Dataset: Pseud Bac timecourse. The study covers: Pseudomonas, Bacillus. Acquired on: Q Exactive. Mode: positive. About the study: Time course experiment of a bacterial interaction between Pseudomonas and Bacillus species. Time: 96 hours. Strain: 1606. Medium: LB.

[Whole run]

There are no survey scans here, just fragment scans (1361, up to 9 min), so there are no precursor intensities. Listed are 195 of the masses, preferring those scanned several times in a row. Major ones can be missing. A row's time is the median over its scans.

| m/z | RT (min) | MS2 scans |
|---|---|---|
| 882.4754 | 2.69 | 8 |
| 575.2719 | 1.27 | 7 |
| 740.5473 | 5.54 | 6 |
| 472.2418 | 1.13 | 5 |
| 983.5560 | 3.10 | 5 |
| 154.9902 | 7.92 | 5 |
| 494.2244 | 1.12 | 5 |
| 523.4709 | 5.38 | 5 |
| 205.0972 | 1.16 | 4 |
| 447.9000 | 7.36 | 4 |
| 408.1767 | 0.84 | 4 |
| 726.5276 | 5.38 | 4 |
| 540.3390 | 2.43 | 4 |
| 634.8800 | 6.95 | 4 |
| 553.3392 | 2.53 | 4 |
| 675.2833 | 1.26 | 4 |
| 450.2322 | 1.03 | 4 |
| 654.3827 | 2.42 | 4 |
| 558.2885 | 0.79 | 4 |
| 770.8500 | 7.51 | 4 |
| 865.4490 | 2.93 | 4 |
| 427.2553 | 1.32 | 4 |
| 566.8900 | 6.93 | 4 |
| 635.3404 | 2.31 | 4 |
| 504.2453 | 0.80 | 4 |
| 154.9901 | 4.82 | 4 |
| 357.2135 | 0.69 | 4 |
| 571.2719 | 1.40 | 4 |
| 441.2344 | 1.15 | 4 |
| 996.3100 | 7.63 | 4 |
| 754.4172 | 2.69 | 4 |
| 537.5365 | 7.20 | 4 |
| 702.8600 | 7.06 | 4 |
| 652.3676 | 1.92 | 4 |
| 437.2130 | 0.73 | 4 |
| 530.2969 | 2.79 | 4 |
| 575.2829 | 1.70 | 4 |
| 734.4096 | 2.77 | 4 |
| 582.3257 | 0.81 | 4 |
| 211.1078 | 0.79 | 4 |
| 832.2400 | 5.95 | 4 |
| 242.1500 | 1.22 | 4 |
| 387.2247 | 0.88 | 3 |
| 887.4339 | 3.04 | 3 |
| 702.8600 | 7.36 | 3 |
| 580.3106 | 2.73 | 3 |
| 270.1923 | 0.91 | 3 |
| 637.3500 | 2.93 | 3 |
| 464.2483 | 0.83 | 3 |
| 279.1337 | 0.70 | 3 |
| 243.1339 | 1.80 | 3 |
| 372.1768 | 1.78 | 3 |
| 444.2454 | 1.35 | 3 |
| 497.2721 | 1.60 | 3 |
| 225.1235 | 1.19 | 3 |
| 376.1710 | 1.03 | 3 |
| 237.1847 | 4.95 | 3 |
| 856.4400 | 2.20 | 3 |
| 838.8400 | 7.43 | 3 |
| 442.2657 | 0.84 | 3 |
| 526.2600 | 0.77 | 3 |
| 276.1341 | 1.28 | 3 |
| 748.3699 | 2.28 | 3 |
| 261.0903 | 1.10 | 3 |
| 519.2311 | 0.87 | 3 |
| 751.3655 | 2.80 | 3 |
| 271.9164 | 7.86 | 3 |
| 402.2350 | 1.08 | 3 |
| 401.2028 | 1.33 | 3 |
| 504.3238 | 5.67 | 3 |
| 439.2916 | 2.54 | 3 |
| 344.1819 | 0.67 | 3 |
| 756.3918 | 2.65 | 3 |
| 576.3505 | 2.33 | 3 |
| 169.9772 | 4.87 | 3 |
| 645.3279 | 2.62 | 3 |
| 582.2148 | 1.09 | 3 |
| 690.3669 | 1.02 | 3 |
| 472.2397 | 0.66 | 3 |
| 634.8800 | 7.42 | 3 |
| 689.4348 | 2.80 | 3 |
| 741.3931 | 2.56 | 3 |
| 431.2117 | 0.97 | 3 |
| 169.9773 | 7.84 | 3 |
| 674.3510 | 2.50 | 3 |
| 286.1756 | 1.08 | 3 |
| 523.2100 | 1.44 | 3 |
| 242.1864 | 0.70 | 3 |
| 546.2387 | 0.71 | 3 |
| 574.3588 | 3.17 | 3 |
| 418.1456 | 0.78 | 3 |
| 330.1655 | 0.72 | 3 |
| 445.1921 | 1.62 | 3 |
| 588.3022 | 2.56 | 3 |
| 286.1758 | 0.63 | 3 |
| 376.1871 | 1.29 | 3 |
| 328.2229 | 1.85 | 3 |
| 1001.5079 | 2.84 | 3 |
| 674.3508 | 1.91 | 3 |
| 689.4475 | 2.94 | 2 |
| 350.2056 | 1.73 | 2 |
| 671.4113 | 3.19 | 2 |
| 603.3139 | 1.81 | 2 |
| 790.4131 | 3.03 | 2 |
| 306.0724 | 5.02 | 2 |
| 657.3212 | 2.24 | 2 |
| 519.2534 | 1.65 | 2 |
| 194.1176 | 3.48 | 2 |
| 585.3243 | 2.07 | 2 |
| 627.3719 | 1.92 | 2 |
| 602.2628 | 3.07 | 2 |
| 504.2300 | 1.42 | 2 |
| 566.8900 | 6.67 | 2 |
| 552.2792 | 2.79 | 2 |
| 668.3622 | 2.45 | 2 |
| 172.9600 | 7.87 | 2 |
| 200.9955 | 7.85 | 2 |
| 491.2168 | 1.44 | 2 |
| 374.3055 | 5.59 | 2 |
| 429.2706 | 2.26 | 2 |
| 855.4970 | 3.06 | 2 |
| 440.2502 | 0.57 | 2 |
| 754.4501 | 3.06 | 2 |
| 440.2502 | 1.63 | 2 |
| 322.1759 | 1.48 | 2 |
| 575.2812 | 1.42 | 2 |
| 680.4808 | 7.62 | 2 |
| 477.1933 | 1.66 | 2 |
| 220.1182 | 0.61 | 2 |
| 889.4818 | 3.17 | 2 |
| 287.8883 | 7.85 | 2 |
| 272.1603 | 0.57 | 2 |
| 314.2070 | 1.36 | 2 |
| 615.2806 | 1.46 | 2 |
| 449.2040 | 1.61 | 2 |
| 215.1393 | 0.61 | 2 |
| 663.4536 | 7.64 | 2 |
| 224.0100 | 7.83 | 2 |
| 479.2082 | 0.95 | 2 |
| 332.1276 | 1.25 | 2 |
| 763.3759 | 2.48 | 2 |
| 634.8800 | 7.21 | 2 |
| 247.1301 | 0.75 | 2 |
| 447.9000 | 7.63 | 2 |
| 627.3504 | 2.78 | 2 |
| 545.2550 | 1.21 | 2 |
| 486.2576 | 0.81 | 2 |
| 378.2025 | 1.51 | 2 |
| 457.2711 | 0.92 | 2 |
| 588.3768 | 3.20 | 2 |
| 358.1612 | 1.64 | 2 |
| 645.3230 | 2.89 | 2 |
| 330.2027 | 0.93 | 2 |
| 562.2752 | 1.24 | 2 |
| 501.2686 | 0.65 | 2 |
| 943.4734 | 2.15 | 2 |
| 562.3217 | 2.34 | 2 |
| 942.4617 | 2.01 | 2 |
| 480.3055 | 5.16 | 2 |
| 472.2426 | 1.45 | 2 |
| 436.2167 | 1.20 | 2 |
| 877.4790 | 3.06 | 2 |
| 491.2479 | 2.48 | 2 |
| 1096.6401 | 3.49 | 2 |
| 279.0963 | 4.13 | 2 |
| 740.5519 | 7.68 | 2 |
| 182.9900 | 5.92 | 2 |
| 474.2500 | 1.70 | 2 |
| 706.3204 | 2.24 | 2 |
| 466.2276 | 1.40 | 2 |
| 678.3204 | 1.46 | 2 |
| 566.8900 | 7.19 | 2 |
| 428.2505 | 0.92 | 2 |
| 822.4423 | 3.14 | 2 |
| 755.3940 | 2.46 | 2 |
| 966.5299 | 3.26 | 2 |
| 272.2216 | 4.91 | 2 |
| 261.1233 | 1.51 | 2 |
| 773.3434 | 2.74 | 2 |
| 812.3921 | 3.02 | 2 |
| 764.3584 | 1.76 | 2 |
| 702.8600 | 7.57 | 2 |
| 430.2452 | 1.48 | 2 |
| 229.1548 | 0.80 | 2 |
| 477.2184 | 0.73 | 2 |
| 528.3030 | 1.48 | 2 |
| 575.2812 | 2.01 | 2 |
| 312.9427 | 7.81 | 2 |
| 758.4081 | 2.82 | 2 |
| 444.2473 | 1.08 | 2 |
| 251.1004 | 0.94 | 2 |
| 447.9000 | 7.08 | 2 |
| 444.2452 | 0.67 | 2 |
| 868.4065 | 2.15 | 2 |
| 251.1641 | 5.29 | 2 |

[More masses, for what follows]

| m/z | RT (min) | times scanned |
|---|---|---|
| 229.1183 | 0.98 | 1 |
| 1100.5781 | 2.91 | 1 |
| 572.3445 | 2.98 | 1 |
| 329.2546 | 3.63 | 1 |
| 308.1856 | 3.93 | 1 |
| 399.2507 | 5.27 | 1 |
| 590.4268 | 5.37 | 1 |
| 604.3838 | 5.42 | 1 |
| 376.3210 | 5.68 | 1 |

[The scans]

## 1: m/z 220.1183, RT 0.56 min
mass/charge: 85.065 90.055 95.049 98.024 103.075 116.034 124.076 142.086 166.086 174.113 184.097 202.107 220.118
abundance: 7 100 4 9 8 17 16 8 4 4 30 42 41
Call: pantothenic acid, C9H17NO5, [M+H]+, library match (level 2). SMILES C(=O)(O)CCNC(=O)C(O)C(C)(C)CO. Belongs to Organic oxygen compounds / Organooxygen compounds.
Annotated peaks:
  m/z 220.118 C9H18NO5+ (precursor)
  m/z 202.107 C9H16NO4+ loss of H2O
  m/z 184.097 C9H14NO3+ loss of 2 H2O
  m/z 174.113 C8H16NO3+ loss of CH2O2
  m/z 166.086 C9H12NO2+ loss of 3 H2O
  m/z 142.086 C7H12NO2+ loss of C2H6O3
  m/z 124.076 C7H10NO+
  m/z 116.034 C4H6NO3+
  m/z 103.075 C5H11O2+
  m/z 98.024 C4H4NO2+
  m/z 95.049 C6H7O+
  m/z 90.055 C3H8NO2+
  m/z 85.065 C5H9O+

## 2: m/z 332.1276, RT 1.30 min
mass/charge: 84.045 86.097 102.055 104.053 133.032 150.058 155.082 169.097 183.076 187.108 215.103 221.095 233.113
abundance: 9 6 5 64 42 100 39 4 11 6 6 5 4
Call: Tentatively Glu-Ala-Met, CSCCC(NC(=O)C(C)NC(=O)C(N)CCC(=O)O)C(=O)O or a related isomer (C13H23N3O6S, [M+H-H2O]+). Estimated probability 0.50.
Ranked candidates:
  Glu-Ala-Met, CSCCC(NC(=O)C(C)NC(=O)C(N)CCC(=O)O)C(=O)O as [M+H-H2O]+, p=0.29
  CSCCC(NC(=O)C(C)NC(=O)C1CCC(=O)N1)C(=O)O as [M+H]+ (in silico), p=0.10
  not listed, p=0.61
Annotated peaks:
  m/z 233.113 C9H17N2O5+ loss of C4H5NS
  m/z 221.095 C8H17N2O3S+
  m/z 215.103 C9H15N2O4+
  m/z 187.108 C8H15N2O3+
  m/z 183.076 C8H11N2O3+
  m/z 155.082 C7H11N2O2+
  m/z 150.058 C5H12NO2S+
  m/z 133.032 C5H9O2S+
  m/z 104.053 C4H10NS+
  m/z 102.055 C4H8NO2+
  m/z 86.097 C5H12N+
  m/z 84.045 C4H6NO+

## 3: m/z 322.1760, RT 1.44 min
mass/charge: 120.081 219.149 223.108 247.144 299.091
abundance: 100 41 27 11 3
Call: Likely Val-Phe-Gly, CC(C)C(N)C(=O)NC(Cc1ccccc1)C(=O)NCC(=O)O or a close isomer (C16H23N3O4, [M+H]+). Estimated probability 0.78. Class: Polypeptides.
Annotated peaks:
  m/z 247.144 C14H19N2O2+ loss of C2H5NO2
  m/z 223.108 C11H15N2O3+ loss of C5H9NO
  m/z 219.149 C13H19N2O+
  m/z 120.081 C8H10N+

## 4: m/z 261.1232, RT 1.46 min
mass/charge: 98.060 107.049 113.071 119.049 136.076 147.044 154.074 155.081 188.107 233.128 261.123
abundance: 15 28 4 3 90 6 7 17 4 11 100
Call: [M+H]+ of cyclo(tyrosyl-prolyl) (C14H16N2O3); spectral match. O=C1C(Cc2ccc(O)cc2)N=C(O)C2CCCN12 Isomers are not excluded. Class: Organic acids and derivatives / Carboxylic acids and derivatives.
Annotated peaks:
  m/z 261.123 C14H17N2O3+ (precursor)
  m/z 233.128 C13H17N2O2+ loss of CO
  m/z 188.107 C12H14NO+ loss of C2H3NO2
  m/z 155.081 C7H11N2O2+
  m/z 147.044 C9H7O2+
  m/z 136.076 C8H10NO+ tyrosine immonium
  m/z 119.049 C8H7O+
  m/z 113.071 C5H9N2O+
  m/z 107.049 C7H7O+ hydroxybenzyl
  m/z 98.060 C5H8NO+

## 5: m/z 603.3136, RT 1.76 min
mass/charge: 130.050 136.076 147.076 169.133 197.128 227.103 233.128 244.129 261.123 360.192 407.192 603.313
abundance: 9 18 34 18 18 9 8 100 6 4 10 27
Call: Likely CC(C)C(N)C(=O)N1CCCC1C(=O)NC(Cc1ccc(O)cc1)C(=O)N1CCCC1C(=O)NC(CCC(N)=O)C(=O)O or a close isomer (C29H42N6O8, [M+H]+). Estimated probability 0.78. Class: Polypeptides.
Annotated peaks:
  m/z 603.313 C29H43N6O8+ (precursor)
  m/z 407.192 C19H27N4O6+
  m/z 261.123 C14H17N2O3+
  m/z 244.129 C10H18N3O4+
  m/z 233.128 C13H17N2O2+
  m/z 227.103 C10H15N2O4+
  m/z 197.128 C10H17N2O2+
  m/z 169.133 C9H17N2O+
  m/z 147.076 C5H11N2O3+
  m/z 136.076 C8H10NO+
  m/z 130.050 C5H8NO3+

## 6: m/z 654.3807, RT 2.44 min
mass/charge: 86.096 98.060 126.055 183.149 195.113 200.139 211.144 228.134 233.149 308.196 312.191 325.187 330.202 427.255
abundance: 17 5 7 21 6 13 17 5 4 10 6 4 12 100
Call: Tentatively CCC(C)C(NC(=O)C(N)CC(N)=O)C(=O)N1CCCC1C(=O)N1CCCC1C(=O)NC(CC(C)C)C(=O)NC(C(=O)O)C(C)O or a related isomer (C30H51N7O9, [M+H]+). Estimated probability 0.52. Class: Polypeptides.
Ranked candidates for C30H51N7O9 [M+H]+:
  CCC(C)C(NC(=O)C(N)CC(N)=O)C(=O)N1CCCC1C(=O)N1CCCC1C(=O)NC(CC(C)C)C(=O)NC(C(=O)O)C(C)O, p=0.37
  CC(C)CC(NC(=O)C1CCCN1C(=O)C1CCCN1C(=O)C(CC(C)C)NC(=O)C(N)CC(N)=O)C(=O)NC(C(=O)O)C(C)O, p=0.06
  not listed, p=0.57
Annotated peaks:
  m/z 427.255 C20H35N4O6+
  m/z 308.196 C16H26N3O3+
  m/z 233.149 C10H21N2O4+
  m/z 228.134 C10H18N3O3+
  m/z 211.144 C11H19N2O2+
  m/z 200.139 C9H18N3O2+
  m/z 195.113 C10H15N2O2+
  m/z 183.149 C10H19N2O+
  m/z 126.055 C6H8NO2+
  m/z 98.060 C5H8NO+
  m/z 86.096 C5H12N+

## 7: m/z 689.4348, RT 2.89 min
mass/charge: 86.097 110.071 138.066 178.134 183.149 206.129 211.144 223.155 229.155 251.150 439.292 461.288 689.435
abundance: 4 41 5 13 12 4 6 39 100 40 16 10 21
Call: Tentatively CC(C)CC(NC(=O)C1CCCN1C(=O)C(CC(C)C)NC(=O)C1CCCN1C(=O)C(CC(C)C)NC(=O)C(N)Cc1cnc[nH]1)C(=O)O or a related isomer (C34H56N8O7, [M+H]+). Estimated probability 0.51.
Ranked candidates for C34H56N8O7 [M+H]+:
  CC(C)CC(NC(=O)C1CCCN1C(=O)C(CC(C)C)NC(=O)C1CCCN1C(=O)C(CC(C)C)NC(=O)C(N)Cc1cnc[nH]1)C(=O)O, p=0.31
  CC(C)CC(N)C(=O)NC(Cc1cnc[nH]1)C(=O)NC(CC(C)C)C(=O)N1CCCC1C(=O)NC(CC(C)C)C(=O)N1CCCC1C(=O)O, p=0.04
  not listed, p=0.65
Annotated peaks:
  m/z 689.435 C34H57N8O7+ (precursor)
  m/z 229.155 C11H21N2O3+
  m/z 223.155 C11H19N4O+
  m/z 211.144 C11H19N2O2+
  m/z 183.149 C10H19N2O+
  m/z 178.134 C10H16N3+
  m/z 138.066 C6H8N3O+
  m/z 110.071 C5H8N3+
  m/z 86.097 C5H12N+

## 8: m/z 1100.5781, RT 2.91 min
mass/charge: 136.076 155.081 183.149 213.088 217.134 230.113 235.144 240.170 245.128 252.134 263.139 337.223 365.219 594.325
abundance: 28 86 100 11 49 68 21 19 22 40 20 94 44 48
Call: Tentatively CCC(C)C(NC(=O)C1CCCN1C(=O)CNC(=O)C1CCCN1C(=O)C(Cc1ccccc1)NC(=O)C1CCCN1C(=O)C(Cc1ccc(O)cc1)NC(=O)C(N)C(C)C)C(=O)N1CCCC1C(=O)NC(CC(N)=O)C(=O)O or a related isomer (C55H77N11O13, [M+H]+). Estimated probability 0.51. Class: Carboxylic acids and derivatives.
Ranked candidates for C55H77N11O13 [M+H]+:
  CCC(C)C(NC(=O)C1CCCN1C(=O)CNC(=O)C1CCCN1C(=O)C(Cc1ccccc1)NC(=O)C1CCCN1C(=O)C(Cc1ccc(O)cc1)NC(=O)C(N)C(C)C)C(=O)N1CCCC1C(=O)NC(CC(N)=O)C(=O)O, p=0.20
  not listed, p=0.80
Annotated peaks:
  m/z 263.139 C14H19N2O3+
  m/z 252.134 C12H18N3O3+
  m/z 245.128 C14H17N2O2+
  m/z 240.170 C12H22N3O2+
  m/z 235.144 C13H19N2O2+
  m/z 230.113 C9H16N3O4+
  m/z 217.134 C13H17N2O+
  m/z 183.149 C10H19N2O+
  m/z 155.081 C7H11N2O2+
  m/z 136.076 C8H10NO+

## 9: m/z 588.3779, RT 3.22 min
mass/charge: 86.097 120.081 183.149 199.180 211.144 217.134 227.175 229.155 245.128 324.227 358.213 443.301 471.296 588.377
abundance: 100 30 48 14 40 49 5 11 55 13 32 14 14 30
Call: Tentatively CCC(C)C(NC(=O)C1CCCN1C(=O)C(N)Cc1ccccc1)C(=O)NC(CC(C)C)C(=O)NC(C(=O)O)C(C)C or a related isomer (C31H49N5O6, [M+H]+). Estimated probability 0.53. Class: Polypeptides.
Annotated peaks:
  m/z 588.377 C31H50N5O6+ (precursor)
  m/z 471.296 C26H39N4O4+
  m/z 443.301 C25H39N4O3+
  m/z 358.213 C20H28N3O3+
  m/z 324.227 C17H30N3O3+
  m/z 245.128 C14H17N2O2+
  m/z 229.155 C11H21N2O3+
  m/z 227.175 C12H23N2O2+
  m/z 217.134 C13H17N2O+
  m/z 211.144 C11H19N2O2+
  m/z 199.180 C11H23N2O+
  m/z 183.149 C10H19N2O+
  m/z 120.081 C8H10N+
  m/z 86.097 C5H12N+

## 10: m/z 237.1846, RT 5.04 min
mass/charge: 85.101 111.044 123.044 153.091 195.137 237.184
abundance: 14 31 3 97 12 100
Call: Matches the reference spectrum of 2-n-hexyl-5-n-propylresorcinol. Formula C15H24O2, ion [M+H]+, structure C(CCCCC)c1c(O)cc(CCC)cc1O. Isomers are not excluded. Class: Benzenoids > Benzene and substituted derivatives.
Annotated peaks:
  m/z 237.184 C15H25O2+ (precursor)
  m/z 195.137 C12H19O2+ loss of C3H6
  m/z 153.091 C9H13O2+ loss of C6H12
  m/z 123.044 C7H7O2+
  m/z 111.044 C6H7O2+
  m/z 85.101 C6H13+

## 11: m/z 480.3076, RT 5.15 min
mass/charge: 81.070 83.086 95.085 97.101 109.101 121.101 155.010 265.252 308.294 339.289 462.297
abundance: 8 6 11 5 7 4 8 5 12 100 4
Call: LPE 18:1, C23H46NO7P, [M+H]+; lysophosphatidylethanolamine by its class-specific fragments.
Annotated peaks:
  m/z 339.289 C21H39O3+
  m/z 308.294 C20H38NO+
  m/z 265.252 C18H33O+
  m/z 155.010 C3H8O5P+
  m/z 109.101 C8H13+
  m/z 97.101 C7H13+
  m/z 95.085 C7H11+
  m/z 83.086 C6H11+
  m/z 81.070 C6H9+

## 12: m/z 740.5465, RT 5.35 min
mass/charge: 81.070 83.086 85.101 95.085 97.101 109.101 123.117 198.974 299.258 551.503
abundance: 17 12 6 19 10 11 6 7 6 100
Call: Lipid: PG 32:0 (C38H75O10P, [M+NH4]+). Sum composition; the individual chains are not resolved.
Annotated peaks:
  m/z 551.503 C35H67O4+
  m/z 299.258 C18H35O3+
  m/z 123.117 C9H15+
  m/z 109.101 C8H13+
  m/z 97.101 C7H13+
  m/z 95.085 C7H11+
  m/z 85.101 C6H13+
  m/z 83.086 C6H11+
  m/z 81.070 C6H9+

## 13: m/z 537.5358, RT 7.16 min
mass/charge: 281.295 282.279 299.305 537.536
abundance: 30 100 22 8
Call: Likely N-[2-(hexadecanoylamino)ethyl]hexadecanamide, CCCCCCCCCCCCCCCC(=O)NCCNC(=O)CCCCCCCCCCCCCCC or a close isomer (C34H68N2O2, [M+H]+). Estimated probability 0.73. Class: Fatty Acyls.
Annotated peaks:
  m/z 537.536 C34H69N2O2+ (precursor)
  m/z 299.305 C18H39N2O+
  m/z 282.279 C18H36NO+
  m/z 281.295 C18H37N2+

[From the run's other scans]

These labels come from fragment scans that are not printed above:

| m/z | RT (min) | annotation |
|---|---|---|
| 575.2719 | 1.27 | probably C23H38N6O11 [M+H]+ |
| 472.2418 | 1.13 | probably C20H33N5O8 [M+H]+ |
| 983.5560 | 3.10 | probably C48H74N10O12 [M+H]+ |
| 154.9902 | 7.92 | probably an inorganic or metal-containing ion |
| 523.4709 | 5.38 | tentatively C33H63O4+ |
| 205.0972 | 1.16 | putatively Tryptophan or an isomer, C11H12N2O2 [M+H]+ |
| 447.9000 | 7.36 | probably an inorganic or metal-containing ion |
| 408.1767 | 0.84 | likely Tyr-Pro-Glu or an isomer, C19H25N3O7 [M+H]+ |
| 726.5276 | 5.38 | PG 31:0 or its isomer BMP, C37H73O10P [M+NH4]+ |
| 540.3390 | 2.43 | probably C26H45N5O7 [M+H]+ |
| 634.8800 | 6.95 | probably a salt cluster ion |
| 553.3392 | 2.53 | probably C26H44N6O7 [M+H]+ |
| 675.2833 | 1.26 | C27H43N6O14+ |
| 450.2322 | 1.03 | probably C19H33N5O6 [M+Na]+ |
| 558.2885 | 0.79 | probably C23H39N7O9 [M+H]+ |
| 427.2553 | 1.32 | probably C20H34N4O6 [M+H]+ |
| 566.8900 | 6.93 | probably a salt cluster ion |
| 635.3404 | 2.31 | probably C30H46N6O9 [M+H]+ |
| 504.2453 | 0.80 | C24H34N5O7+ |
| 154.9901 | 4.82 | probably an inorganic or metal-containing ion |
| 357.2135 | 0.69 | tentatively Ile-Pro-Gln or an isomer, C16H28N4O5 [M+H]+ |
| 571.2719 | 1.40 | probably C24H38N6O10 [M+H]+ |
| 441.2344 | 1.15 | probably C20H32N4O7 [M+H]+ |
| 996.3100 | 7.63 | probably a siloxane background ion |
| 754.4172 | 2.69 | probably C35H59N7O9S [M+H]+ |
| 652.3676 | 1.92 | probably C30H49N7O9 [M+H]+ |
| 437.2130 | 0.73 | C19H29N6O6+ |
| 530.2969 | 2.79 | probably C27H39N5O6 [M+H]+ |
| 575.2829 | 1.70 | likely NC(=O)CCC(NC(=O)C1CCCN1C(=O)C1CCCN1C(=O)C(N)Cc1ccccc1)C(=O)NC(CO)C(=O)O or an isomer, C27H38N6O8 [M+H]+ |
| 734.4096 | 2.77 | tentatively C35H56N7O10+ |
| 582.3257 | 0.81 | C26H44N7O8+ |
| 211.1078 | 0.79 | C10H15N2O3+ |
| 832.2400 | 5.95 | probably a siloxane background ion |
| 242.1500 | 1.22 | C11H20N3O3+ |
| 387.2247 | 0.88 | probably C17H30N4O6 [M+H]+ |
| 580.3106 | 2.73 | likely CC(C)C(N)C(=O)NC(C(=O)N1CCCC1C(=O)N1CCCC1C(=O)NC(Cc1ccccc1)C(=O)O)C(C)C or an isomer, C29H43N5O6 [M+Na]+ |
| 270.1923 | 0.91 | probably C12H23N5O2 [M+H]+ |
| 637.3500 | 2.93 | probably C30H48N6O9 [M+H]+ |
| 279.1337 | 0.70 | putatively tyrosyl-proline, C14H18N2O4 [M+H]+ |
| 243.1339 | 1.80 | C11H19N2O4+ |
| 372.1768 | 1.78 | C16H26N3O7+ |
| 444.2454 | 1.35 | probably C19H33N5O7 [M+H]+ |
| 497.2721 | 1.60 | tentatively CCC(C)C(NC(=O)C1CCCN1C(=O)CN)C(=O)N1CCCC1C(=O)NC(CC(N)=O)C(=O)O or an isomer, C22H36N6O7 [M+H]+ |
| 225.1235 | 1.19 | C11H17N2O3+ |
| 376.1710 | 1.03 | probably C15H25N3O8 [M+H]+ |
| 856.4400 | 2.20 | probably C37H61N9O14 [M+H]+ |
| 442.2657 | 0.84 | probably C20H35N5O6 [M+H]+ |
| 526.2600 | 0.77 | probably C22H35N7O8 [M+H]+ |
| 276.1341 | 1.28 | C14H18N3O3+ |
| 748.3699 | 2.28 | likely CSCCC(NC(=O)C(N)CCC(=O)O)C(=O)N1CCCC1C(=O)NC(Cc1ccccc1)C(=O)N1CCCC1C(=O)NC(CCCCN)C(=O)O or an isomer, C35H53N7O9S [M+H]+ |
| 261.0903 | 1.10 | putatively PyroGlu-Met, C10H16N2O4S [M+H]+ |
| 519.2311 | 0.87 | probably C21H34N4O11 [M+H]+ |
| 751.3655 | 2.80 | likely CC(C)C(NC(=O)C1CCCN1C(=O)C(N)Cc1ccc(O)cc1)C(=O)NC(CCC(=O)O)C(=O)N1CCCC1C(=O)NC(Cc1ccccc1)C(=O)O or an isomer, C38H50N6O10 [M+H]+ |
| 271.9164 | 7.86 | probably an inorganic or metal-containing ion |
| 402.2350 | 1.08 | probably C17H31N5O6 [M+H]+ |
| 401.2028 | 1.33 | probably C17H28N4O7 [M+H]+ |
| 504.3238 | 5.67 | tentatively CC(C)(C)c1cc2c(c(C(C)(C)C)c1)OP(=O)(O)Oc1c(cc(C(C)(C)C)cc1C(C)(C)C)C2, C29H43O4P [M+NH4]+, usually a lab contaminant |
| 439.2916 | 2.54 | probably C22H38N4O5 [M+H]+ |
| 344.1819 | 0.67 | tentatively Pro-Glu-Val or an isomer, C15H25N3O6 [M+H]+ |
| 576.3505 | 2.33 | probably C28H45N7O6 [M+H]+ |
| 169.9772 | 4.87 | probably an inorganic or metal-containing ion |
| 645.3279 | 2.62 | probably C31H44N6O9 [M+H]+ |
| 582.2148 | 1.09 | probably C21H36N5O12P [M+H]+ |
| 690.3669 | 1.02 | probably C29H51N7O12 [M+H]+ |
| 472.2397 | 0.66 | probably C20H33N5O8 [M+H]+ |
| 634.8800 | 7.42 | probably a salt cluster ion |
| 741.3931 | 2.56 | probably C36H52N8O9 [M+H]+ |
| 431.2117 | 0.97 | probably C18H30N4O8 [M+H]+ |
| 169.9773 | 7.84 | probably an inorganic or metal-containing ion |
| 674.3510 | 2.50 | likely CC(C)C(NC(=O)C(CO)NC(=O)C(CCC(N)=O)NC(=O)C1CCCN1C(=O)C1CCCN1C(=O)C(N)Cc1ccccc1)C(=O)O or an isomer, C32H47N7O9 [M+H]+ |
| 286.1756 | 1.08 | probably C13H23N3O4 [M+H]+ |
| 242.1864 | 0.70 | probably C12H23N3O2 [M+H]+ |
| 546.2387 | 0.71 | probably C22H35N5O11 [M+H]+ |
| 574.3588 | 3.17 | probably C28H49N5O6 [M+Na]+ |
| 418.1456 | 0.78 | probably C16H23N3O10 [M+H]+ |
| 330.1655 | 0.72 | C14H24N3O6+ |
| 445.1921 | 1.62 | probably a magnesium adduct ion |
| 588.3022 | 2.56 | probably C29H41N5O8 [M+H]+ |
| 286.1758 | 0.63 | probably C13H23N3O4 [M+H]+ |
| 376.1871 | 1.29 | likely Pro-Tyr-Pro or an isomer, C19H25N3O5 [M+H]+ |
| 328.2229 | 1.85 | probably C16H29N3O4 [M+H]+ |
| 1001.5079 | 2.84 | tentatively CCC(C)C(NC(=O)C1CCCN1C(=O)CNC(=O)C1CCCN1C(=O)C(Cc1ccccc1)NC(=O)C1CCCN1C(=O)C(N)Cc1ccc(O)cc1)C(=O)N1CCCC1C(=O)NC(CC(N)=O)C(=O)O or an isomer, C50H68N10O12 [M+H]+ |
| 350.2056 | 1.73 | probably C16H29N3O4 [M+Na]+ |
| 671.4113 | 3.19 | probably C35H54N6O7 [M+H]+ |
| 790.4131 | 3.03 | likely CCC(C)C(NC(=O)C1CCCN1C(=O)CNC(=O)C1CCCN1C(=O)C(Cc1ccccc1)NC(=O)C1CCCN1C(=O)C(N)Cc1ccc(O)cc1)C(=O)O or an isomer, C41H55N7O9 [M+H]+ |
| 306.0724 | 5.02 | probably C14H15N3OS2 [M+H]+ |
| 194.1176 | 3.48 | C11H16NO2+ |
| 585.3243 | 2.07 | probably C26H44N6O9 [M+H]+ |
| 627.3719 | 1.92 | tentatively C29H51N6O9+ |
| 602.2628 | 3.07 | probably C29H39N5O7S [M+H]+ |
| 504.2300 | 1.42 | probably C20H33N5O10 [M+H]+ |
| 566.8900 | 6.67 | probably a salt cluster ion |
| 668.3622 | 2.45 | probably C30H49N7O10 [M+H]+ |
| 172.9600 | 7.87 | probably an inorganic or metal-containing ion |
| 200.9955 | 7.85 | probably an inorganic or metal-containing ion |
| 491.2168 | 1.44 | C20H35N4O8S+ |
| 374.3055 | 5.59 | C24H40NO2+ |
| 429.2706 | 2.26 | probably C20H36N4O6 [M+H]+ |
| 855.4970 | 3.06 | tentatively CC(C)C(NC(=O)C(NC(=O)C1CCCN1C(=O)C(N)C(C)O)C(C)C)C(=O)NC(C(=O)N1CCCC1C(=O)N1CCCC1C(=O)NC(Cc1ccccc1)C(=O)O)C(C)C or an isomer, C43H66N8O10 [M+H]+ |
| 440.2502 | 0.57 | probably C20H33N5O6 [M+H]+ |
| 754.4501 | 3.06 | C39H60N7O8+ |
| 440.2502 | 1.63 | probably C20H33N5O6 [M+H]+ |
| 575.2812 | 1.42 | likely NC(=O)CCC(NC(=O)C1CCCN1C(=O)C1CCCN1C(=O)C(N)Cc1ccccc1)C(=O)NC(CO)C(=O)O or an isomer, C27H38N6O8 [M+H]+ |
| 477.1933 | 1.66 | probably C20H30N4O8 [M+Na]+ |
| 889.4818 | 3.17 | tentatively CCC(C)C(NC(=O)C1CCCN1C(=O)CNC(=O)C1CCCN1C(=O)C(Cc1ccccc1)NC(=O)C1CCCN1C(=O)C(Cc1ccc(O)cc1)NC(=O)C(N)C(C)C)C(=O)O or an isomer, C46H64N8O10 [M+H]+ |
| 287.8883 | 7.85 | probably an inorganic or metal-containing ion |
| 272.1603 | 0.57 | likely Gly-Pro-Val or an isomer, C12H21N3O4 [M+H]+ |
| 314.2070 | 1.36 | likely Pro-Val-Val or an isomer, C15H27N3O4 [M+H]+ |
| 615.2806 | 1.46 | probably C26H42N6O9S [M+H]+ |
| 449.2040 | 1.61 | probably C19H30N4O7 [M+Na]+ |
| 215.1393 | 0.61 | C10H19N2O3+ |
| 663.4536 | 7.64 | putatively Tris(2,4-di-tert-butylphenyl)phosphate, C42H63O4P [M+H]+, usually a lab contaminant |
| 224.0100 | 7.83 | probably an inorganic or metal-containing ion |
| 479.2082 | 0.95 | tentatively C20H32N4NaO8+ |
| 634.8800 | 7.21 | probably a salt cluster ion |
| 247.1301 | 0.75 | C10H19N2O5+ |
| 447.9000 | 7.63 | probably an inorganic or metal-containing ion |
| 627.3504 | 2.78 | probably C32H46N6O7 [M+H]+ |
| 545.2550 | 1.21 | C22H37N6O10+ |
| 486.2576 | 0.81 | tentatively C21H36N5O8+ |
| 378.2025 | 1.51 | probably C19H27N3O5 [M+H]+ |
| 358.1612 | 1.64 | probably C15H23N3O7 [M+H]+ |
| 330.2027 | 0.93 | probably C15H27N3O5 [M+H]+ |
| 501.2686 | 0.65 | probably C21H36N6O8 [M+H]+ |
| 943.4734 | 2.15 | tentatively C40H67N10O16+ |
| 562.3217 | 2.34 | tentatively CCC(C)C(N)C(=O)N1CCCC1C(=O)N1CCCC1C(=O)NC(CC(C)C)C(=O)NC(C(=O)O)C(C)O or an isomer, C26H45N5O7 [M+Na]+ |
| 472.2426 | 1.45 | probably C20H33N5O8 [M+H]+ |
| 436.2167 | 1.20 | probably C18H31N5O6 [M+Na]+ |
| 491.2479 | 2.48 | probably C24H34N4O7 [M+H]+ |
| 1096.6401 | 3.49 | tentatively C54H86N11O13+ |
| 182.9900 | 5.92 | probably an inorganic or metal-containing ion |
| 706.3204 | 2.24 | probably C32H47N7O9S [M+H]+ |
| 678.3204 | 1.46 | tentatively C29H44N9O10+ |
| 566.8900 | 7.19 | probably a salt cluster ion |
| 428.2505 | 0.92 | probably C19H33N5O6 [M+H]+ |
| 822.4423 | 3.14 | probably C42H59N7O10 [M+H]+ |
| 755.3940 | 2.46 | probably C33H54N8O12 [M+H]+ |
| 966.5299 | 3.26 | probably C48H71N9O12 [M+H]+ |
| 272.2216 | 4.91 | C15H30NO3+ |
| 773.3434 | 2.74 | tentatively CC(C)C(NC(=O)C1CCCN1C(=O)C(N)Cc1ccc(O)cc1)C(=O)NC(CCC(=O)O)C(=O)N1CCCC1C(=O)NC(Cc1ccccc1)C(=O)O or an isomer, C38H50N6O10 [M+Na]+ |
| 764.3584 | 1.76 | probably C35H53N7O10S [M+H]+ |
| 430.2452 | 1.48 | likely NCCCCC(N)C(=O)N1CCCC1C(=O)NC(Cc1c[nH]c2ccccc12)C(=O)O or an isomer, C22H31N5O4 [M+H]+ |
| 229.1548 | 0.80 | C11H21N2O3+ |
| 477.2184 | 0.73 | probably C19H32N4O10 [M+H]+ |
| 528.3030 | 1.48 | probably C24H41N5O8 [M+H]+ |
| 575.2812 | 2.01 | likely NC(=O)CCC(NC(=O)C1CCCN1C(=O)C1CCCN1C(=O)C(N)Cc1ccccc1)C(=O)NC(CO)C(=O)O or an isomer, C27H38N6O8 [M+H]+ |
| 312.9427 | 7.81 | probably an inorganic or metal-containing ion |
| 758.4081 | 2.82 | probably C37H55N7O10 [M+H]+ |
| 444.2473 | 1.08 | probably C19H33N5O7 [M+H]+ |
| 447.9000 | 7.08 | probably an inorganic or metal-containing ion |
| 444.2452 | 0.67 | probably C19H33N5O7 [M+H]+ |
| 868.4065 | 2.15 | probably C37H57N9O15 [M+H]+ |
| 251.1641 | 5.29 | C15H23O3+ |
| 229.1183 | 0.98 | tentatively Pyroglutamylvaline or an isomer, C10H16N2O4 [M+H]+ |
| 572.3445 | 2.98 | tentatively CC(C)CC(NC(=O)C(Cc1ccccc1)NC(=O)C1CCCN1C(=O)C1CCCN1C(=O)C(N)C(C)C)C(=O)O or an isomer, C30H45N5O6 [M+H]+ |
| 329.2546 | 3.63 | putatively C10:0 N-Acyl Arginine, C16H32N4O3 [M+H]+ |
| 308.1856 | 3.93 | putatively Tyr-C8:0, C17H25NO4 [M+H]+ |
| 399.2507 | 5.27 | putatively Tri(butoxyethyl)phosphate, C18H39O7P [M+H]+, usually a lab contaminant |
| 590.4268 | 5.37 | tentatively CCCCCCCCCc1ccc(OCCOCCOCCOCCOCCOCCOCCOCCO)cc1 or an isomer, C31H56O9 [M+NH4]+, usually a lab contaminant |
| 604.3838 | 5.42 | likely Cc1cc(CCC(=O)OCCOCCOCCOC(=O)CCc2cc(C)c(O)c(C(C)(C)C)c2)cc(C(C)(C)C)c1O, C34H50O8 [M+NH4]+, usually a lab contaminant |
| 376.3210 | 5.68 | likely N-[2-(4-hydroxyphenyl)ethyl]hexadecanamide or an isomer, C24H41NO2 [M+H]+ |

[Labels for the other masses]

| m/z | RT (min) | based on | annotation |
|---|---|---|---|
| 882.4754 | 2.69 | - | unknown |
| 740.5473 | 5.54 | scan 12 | PG 32:0 or its isomer BMP, C38H75O10P [M+NH4]+ |
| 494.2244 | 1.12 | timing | probably [M+Na]+ of the molecule that gives 472.2418 (C20H33N5O8) |
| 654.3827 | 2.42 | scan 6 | tentatively CCC(C)C(NC(=O)C(N)CC(N)=O)C(=O)N1CCCC1C(=O)N1CCCC1C(=O)NC(CC(C)C)C(=O)NC(C(=O)O)C(C)O or an isomer, C30H51N7O9 [M+H]+ |
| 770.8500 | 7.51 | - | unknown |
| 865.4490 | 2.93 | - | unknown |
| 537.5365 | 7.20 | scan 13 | likely N-[2-(hexadecanoylamino)ethyl]hexadecanamide or an isomer, C34H68N2O2 [M+H]+, usually a lab contaminant |
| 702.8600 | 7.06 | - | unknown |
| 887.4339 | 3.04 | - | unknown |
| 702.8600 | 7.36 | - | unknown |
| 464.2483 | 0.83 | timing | probably [M+Na]+ of the molecule that gives 442.2657 (C20H35N5O6) |
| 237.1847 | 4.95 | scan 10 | putatively 2-n-hexyl-5-n-propylresorcinol, C15H24O2 [M+H]+ |
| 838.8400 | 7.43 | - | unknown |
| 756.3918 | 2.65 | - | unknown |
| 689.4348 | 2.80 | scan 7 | tentatively CC(C)CC(NC(=O)C1CCCN1C(=O)C(CC(C)C)NC(=O)C1CCCN1C(=O)C(CC(C)C)NC(=O)C(N)Cc1cnc[nH]1)C(=O)O or an isomer, C34H56N8O7 [M+H]+ |
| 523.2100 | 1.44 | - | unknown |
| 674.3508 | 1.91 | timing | probably [M+Na]+ of the molecule that gives 652.3676 (C30H49N7O9) |
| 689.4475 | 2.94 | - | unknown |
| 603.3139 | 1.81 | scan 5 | likely CC(C)C(N)C(=O)N1CCCC1C(=O)NC(Cc1ccc(O)cc1)C(=O)N1CCCC1C(=O)NC(CCC(N)=O)C(=O)O or an isomer, C29H42N6O8 [M+H]+ |
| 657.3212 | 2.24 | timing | probably [M+Na]+ of the molecule that gives 635.3404 (C30H46N6O9) |
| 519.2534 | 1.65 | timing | probably [M+Na]+ of the molecule that gives 497.2721 (C22H36N6O7) |
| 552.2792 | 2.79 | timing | probably [M+Na]+ of the molecule that gives 530.2969 (C27H39N5O6) |
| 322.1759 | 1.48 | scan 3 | likely Val-Phe-Gly or an isomer, C16H23N3O4 [M+H]+ |
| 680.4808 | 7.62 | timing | probably [M+NH4]+ of the molecule that gives 663.4536 (putatively Tris(2,4-di-tert-butylphenyl)phosphate), usually a lab contaminant |
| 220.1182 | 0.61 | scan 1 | putatively pantothenic acid, C9H17NO5 [M+H]+ |
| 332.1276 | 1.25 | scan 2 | tentatively Glu-Ala-Met or an isomer, C13H23N3O6S [M+H-H2O]+ |
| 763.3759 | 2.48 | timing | probably [M+Na]+ of the molecule that gives 741.3931 (C36H52N8O9) |
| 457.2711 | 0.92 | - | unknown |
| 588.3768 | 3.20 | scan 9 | tentatively CCC(C)C(NC(=O)C1CCCN1C(=O)C(N)Cc1ccccc1)C(=O)NC(CC(C)C)C(=O)NC(C(=O)O)C(C)C or an isomer, C31H49N5O6 [M+H]+ |
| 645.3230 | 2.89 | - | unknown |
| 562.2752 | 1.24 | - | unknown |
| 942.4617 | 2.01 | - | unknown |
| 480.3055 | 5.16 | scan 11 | LPE 18:1, C23H46NO7P [M+H]+ |
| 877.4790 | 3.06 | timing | probably [M+Na]+ of the molecule that gives 855.4970 (C43H66N8O10) |
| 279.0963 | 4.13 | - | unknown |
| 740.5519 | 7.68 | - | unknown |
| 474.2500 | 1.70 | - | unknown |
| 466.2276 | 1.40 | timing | probably [M+Na]+ of the molecule that gives 444.2454 (C19H33N5O7) |
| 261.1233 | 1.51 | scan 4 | putatively cyclo(tyrosyl-prolyl), C14H16N2O3 [M+H]+ |
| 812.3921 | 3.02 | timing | probably [M+Na]+ of the molecule that gives 790.4131 (C41H55N7O9) |
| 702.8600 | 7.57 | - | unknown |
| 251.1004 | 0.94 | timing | probably [M+Na]+ of the molecule that gives 229.1183 (tentatively Pyroglutamylvaline or an isomer) |
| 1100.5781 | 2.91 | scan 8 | tentatively CCC(C)C(NC(=O)C1CCCN1C(=O)CNC(=O)C1CCCN1C(=O)C(Cc1ccccc1)NC(=O)C1CCCN1C(=O)C(Cc1ccc(O)cc1)NC(=O)C(N)C(C)C)C(=O)N1CCCC1C(=O)NC(CC(N)=O)C(=O)O or an isomer, C55H77N11O13 [M+H]+ |

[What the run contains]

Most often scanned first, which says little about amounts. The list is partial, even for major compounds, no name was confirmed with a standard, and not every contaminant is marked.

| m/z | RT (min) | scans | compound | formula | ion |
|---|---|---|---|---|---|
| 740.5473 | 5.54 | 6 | PG 32:0 or its isomer BMP | C38H75O10P | [M+NH4]+ |
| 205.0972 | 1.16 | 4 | putatively Tryptophan or an isomer | C11H12N2O2 | [M+H]+ |
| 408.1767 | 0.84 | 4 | likely Tyr-Pro-Glu or an isomer | C19H25N3O7 | [M+H]+ |
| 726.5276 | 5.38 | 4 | PG 31:0 or its isomer BMP | C37H73O10P | [M+NH4]+ |
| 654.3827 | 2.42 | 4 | tentatively CCC(C)C(NC(=O)C(N)CC(N)=O)C(=O)N1CCCC1C(=O)N1CCCC1C(=O)NC(CC(C)C)C(=O)NC(C(=O)O)C(C)O or an isomer | C30H51N7O9 | [M+H]+ |
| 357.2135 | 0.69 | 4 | tentatively Ile-Pro-Gln or an isomer | C16H28N4O5 | [M+H]+ |
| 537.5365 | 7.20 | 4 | likely N-[2-(hexadecanoylamino)ethyl]hexadecanamide or an isomer, usually a lab contaminant | C34H68N2O2 | [M+H]+ |
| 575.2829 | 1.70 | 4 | likely NC(=O)CCC(NC(=O)C1CCCN1C(=O)C1CCCN1C(=O)C(N)Cc1ccccc1)C(=O)NC(CO)C(=O)O or an isomer | C27H38N6O8 | [M+H]+ |
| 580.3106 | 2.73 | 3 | likely CC(C)C(N)C(=O)NC(C(=O)N1CCCC1C(=O)N1CCCC1C(=O)NC(Cc1ccccc1)C(=O)O)C(C)C or an isomer | C29H43N5O6 | [M+Na]+ |
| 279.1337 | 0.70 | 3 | putatively tyrosyl-proline | C14H18N2O4 | [M+H]+ |
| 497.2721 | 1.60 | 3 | tentatively CCC(C)C(NC(=O)C1CCCN1C(=O)CN)C(=O)N1CCCC1C(=O)NC(CC(N)=O)C(=O)O or an isomer | C22H36N6O7 | [M+H]+ |
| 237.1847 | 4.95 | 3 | putatively 2-n-hexyl-5-n-propylresorcinol | C15H24O2 | [M+H]+ |
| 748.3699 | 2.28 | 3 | likely CSCCC(NC(=O)C(N)CCC(=O)O)C(=O)N1CCCC1C(=O)NC(Cc1ccccc1)C(=O)N1CCCC1C(=O)NC(CCCCN)C(=O)O or an isomer | C35H53N7O9S | [M+H]+ |
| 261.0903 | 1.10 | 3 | putatively PyroGlu-Met | C10H16N2O4S | [M+H]+ |
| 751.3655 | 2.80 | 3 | likely CC(C)C(NC(=O)C1CCCN1C(=O)C(N)Cc1ccc(O)cc1)C(=O)NC(CCC(=O)O)C(=O)N1CCCC1C(=O)NC(Cc1ccccc1)C(=O)O or an isomer | C38H50N6O10 | [M+H]+ |
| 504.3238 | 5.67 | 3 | tentatively CC(C)(C)c1cc2c(c(C(C)(C)C)c1)OP(=O)(O)Oc1c(cc(C(C)(C)C)cc1C(C)(C)C)C2, usually a lab contaminant | C29H43O4P | [M+NH4]+ |
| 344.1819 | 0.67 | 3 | tentatively Pro-Glu-Val or an isomer | C15H25N3O6 | [M+H]+ |
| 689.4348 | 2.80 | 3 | tentatively CC(C)CC(NC(=O)C1CCCN1C(=O)C(CC(C)C)NC(=O)C1CCCN1C(=O)C(CC(C)C)NC(=O)C(N)Cc1cnc[nH]1)C(=O)O or an isomer | C34H56N8O7 | [M+H]+ |
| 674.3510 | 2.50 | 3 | likely CC(C)C(NC(=O)C(CO)NC(=O)C(CCC(N)=O)NC(=O)C1CCCN1C(=O)C1CCCN1C(=O)C(N)Cc1ccccc1)C(=O)O or an isomer | C32H47N7O9 | [M+H]+ |
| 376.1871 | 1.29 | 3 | likely Pro-Tyr-Pro or an isomer | C19H25N3O5 | [M+H]+ |
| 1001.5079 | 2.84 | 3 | tentatively CCC(C)C(NC(=O)C1CCCN1C(=O)CNC(=O)C1CCCN1C(=O)C(Cc1ccccc1)NC(=O)C1CCCN1C(=O)C(N)Cc1ccc(O)cc1)C(=O)N1CCCC1C(=O)NC(CC(N)=O)C(=O)O or an isomer | C50H68N10O12 | [M+H]+ |
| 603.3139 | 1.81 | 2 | likely CC(C)C(N)C(=O)N1CCCC1C(=O)NC(Cc1ccc(O)cc1)C(=O)N1CCCC1C(=O)NC(CCC(N)=O)C(=O)O or an isomer | C29H42N6O8 | [M+H]+ |
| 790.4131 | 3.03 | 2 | likely CCC(C)C(NC(=O)C1CCCN1C(=O)CNC(=O)C1CCCN1C(=O)C(Cc1ccccc1)NC(=O)C1CCCN1C(=O)C(N)Cc1ccc(O)cc1)C(=O)O or an isomer | C41H55N7O9 | [M+H]+ |
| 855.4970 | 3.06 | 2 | tentatively CC(C)C(NC(=O)C(NC(=O)C1CCCN1C(=O)C(N)C(C)O)C(C)C)C(=O)NC(C(=O)N1CCCC1C(=O)N1CCCC1C(=O)NC(Cc1ccccc1)C(=O)O)C(C)C or an isomer | C43H66N8O10 | [M+H]+ |
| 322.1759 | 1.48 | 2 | likely Val-Phe-Gly or an isomer | C16H23N3O4 | [M+H]+ |
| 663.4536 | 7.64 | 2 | putatively Tris(2,4-di-tert-butylphenyl)phosphate, usually a lab contaminant | C42H63O4P | [M+H]+ |
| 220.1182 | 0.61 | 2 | putatively pantothenic acid | C9H17NO5 | [M+H]+ |
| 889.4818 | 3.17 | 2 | tentatively CCC(C)C(NC(=O)C1CCCN1C(=O)CNC(=O)C1CCCN1C(=O)C(Cc1ccccc1)NC(=O)C1CCCN1C(=O)C(Cc1ccc(O)cc1)NC(=O)C(N)C(C)C)C(=O)O or an isomer | C46H64N8O10 | [M+H]+ |
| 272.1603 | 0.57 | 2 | likely Gly-Pro-Val or an isomer | C12H21N3O4 | [M+H]+ |
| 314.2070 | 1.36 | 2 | likely Pro-Val-Val or an isomer | C15H27N3O4 | [M+H]+ |
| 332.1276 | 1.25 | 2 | tentatively Glu-Ala-Met or an isomer | C13H23N3O6S | [M+H-H2O]+ |
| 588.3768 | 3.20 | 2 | tentatively CCC(C)C(NC(=O)C1CCCN1C(=O)C(N)Cc1ccccc1)C(=O)NC(CC(C)C)C(=O)NC(C(=O)O)C(C)C or an isomer | C31H49N5O6 | [M+H]+ |
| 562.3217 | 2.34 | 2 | tentatively CCC(C)C(N)C(=O)N1CCCC1C(=O)N1CCCC1C(=O)NC(CC(C)C)C(=O)NC(C(=O)O)C(C)O or an isomer | C26H45N5O7 | [M+Na]+ |
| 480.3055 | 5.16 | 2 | LPE 18:1 | C23H46NO7P | [M+H]+ |
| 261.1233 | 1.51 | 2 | putatively cyclo(tyrosyl-prolyl) | C14H16N2O3 | [M+H]+ |
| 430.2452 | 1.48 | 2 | likely NCCCCC(N)C(=O)N1CCCC1C(=O)NC(Cc1c[nH]c2ccccc12)C(=O)O or an isomer | C22H31N5O4 | [M+H]+ |
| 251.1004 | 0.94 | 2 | tentatively Pyroglutamylvaline or an isomer | C10H16N2O4 | probably [M+Na]+ |
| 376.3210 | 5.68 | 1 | likely N-[2-(4-hydroxyphenyl)ethyl]hexadecanamide or an isomer | C24H41NO2 | [M+H]+ |
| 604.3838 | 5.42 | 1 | likely Cc1cc(CCC(=O)OCCOCCOCCOC(=O)CCc2cc(C)c(O)c(C(C)(C)C)c2)cc(C(C)(C)C)c1O, usually a lab contaminant | C34H50O8 | [M+NH4]+ |
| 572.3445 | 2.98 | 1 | tentatively CC(C)CC(NC(=O)C(Cc1ccccc1)NC(=O)C1CCCN1C(=O)C1CCCN1C(=O)C(N)C(C)C)C(=O)O or an isomer | C30H45N5O6 | [M+H]+ |
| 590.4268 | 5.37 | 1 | tentatively CCCCCCCCCc1ccc(OCCOCCOCCOCCOCCOCCOCCOCCO)cc1 or an isomer, usually a lab contaminant | C31H56O9 | [M+NH4]+ |
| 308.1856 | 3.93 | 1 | putatively Tyr-C8:0 | C17H25NO4 | [M+H]+ |
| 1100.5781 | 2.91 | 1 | tentatively CCC(C)C(NC(=O)C1CCCN1C(=O)CNC(=O)C1CCCN1C(=O)C(Cc1ccccc1)NC(=O)C1CCCN1C(=O)C(Cc1ccc(O)cc1)NC(=O)C(N)C(C)C)C(=O)N1CCCC1C(=O)NC(CC(N)=O)C(=O)O or an isomer | C55H77N11O13 | [M+H]+ |
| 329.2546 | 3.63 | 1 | putatively C10:0 N-Acyl Arginine | C16H32N4O3 | [M+H]+ |
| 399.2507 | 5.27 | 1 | putatively Tri(butoxyethyl)phosphate, usually a lab contaminant | C18H39O7P | [M+H]+ |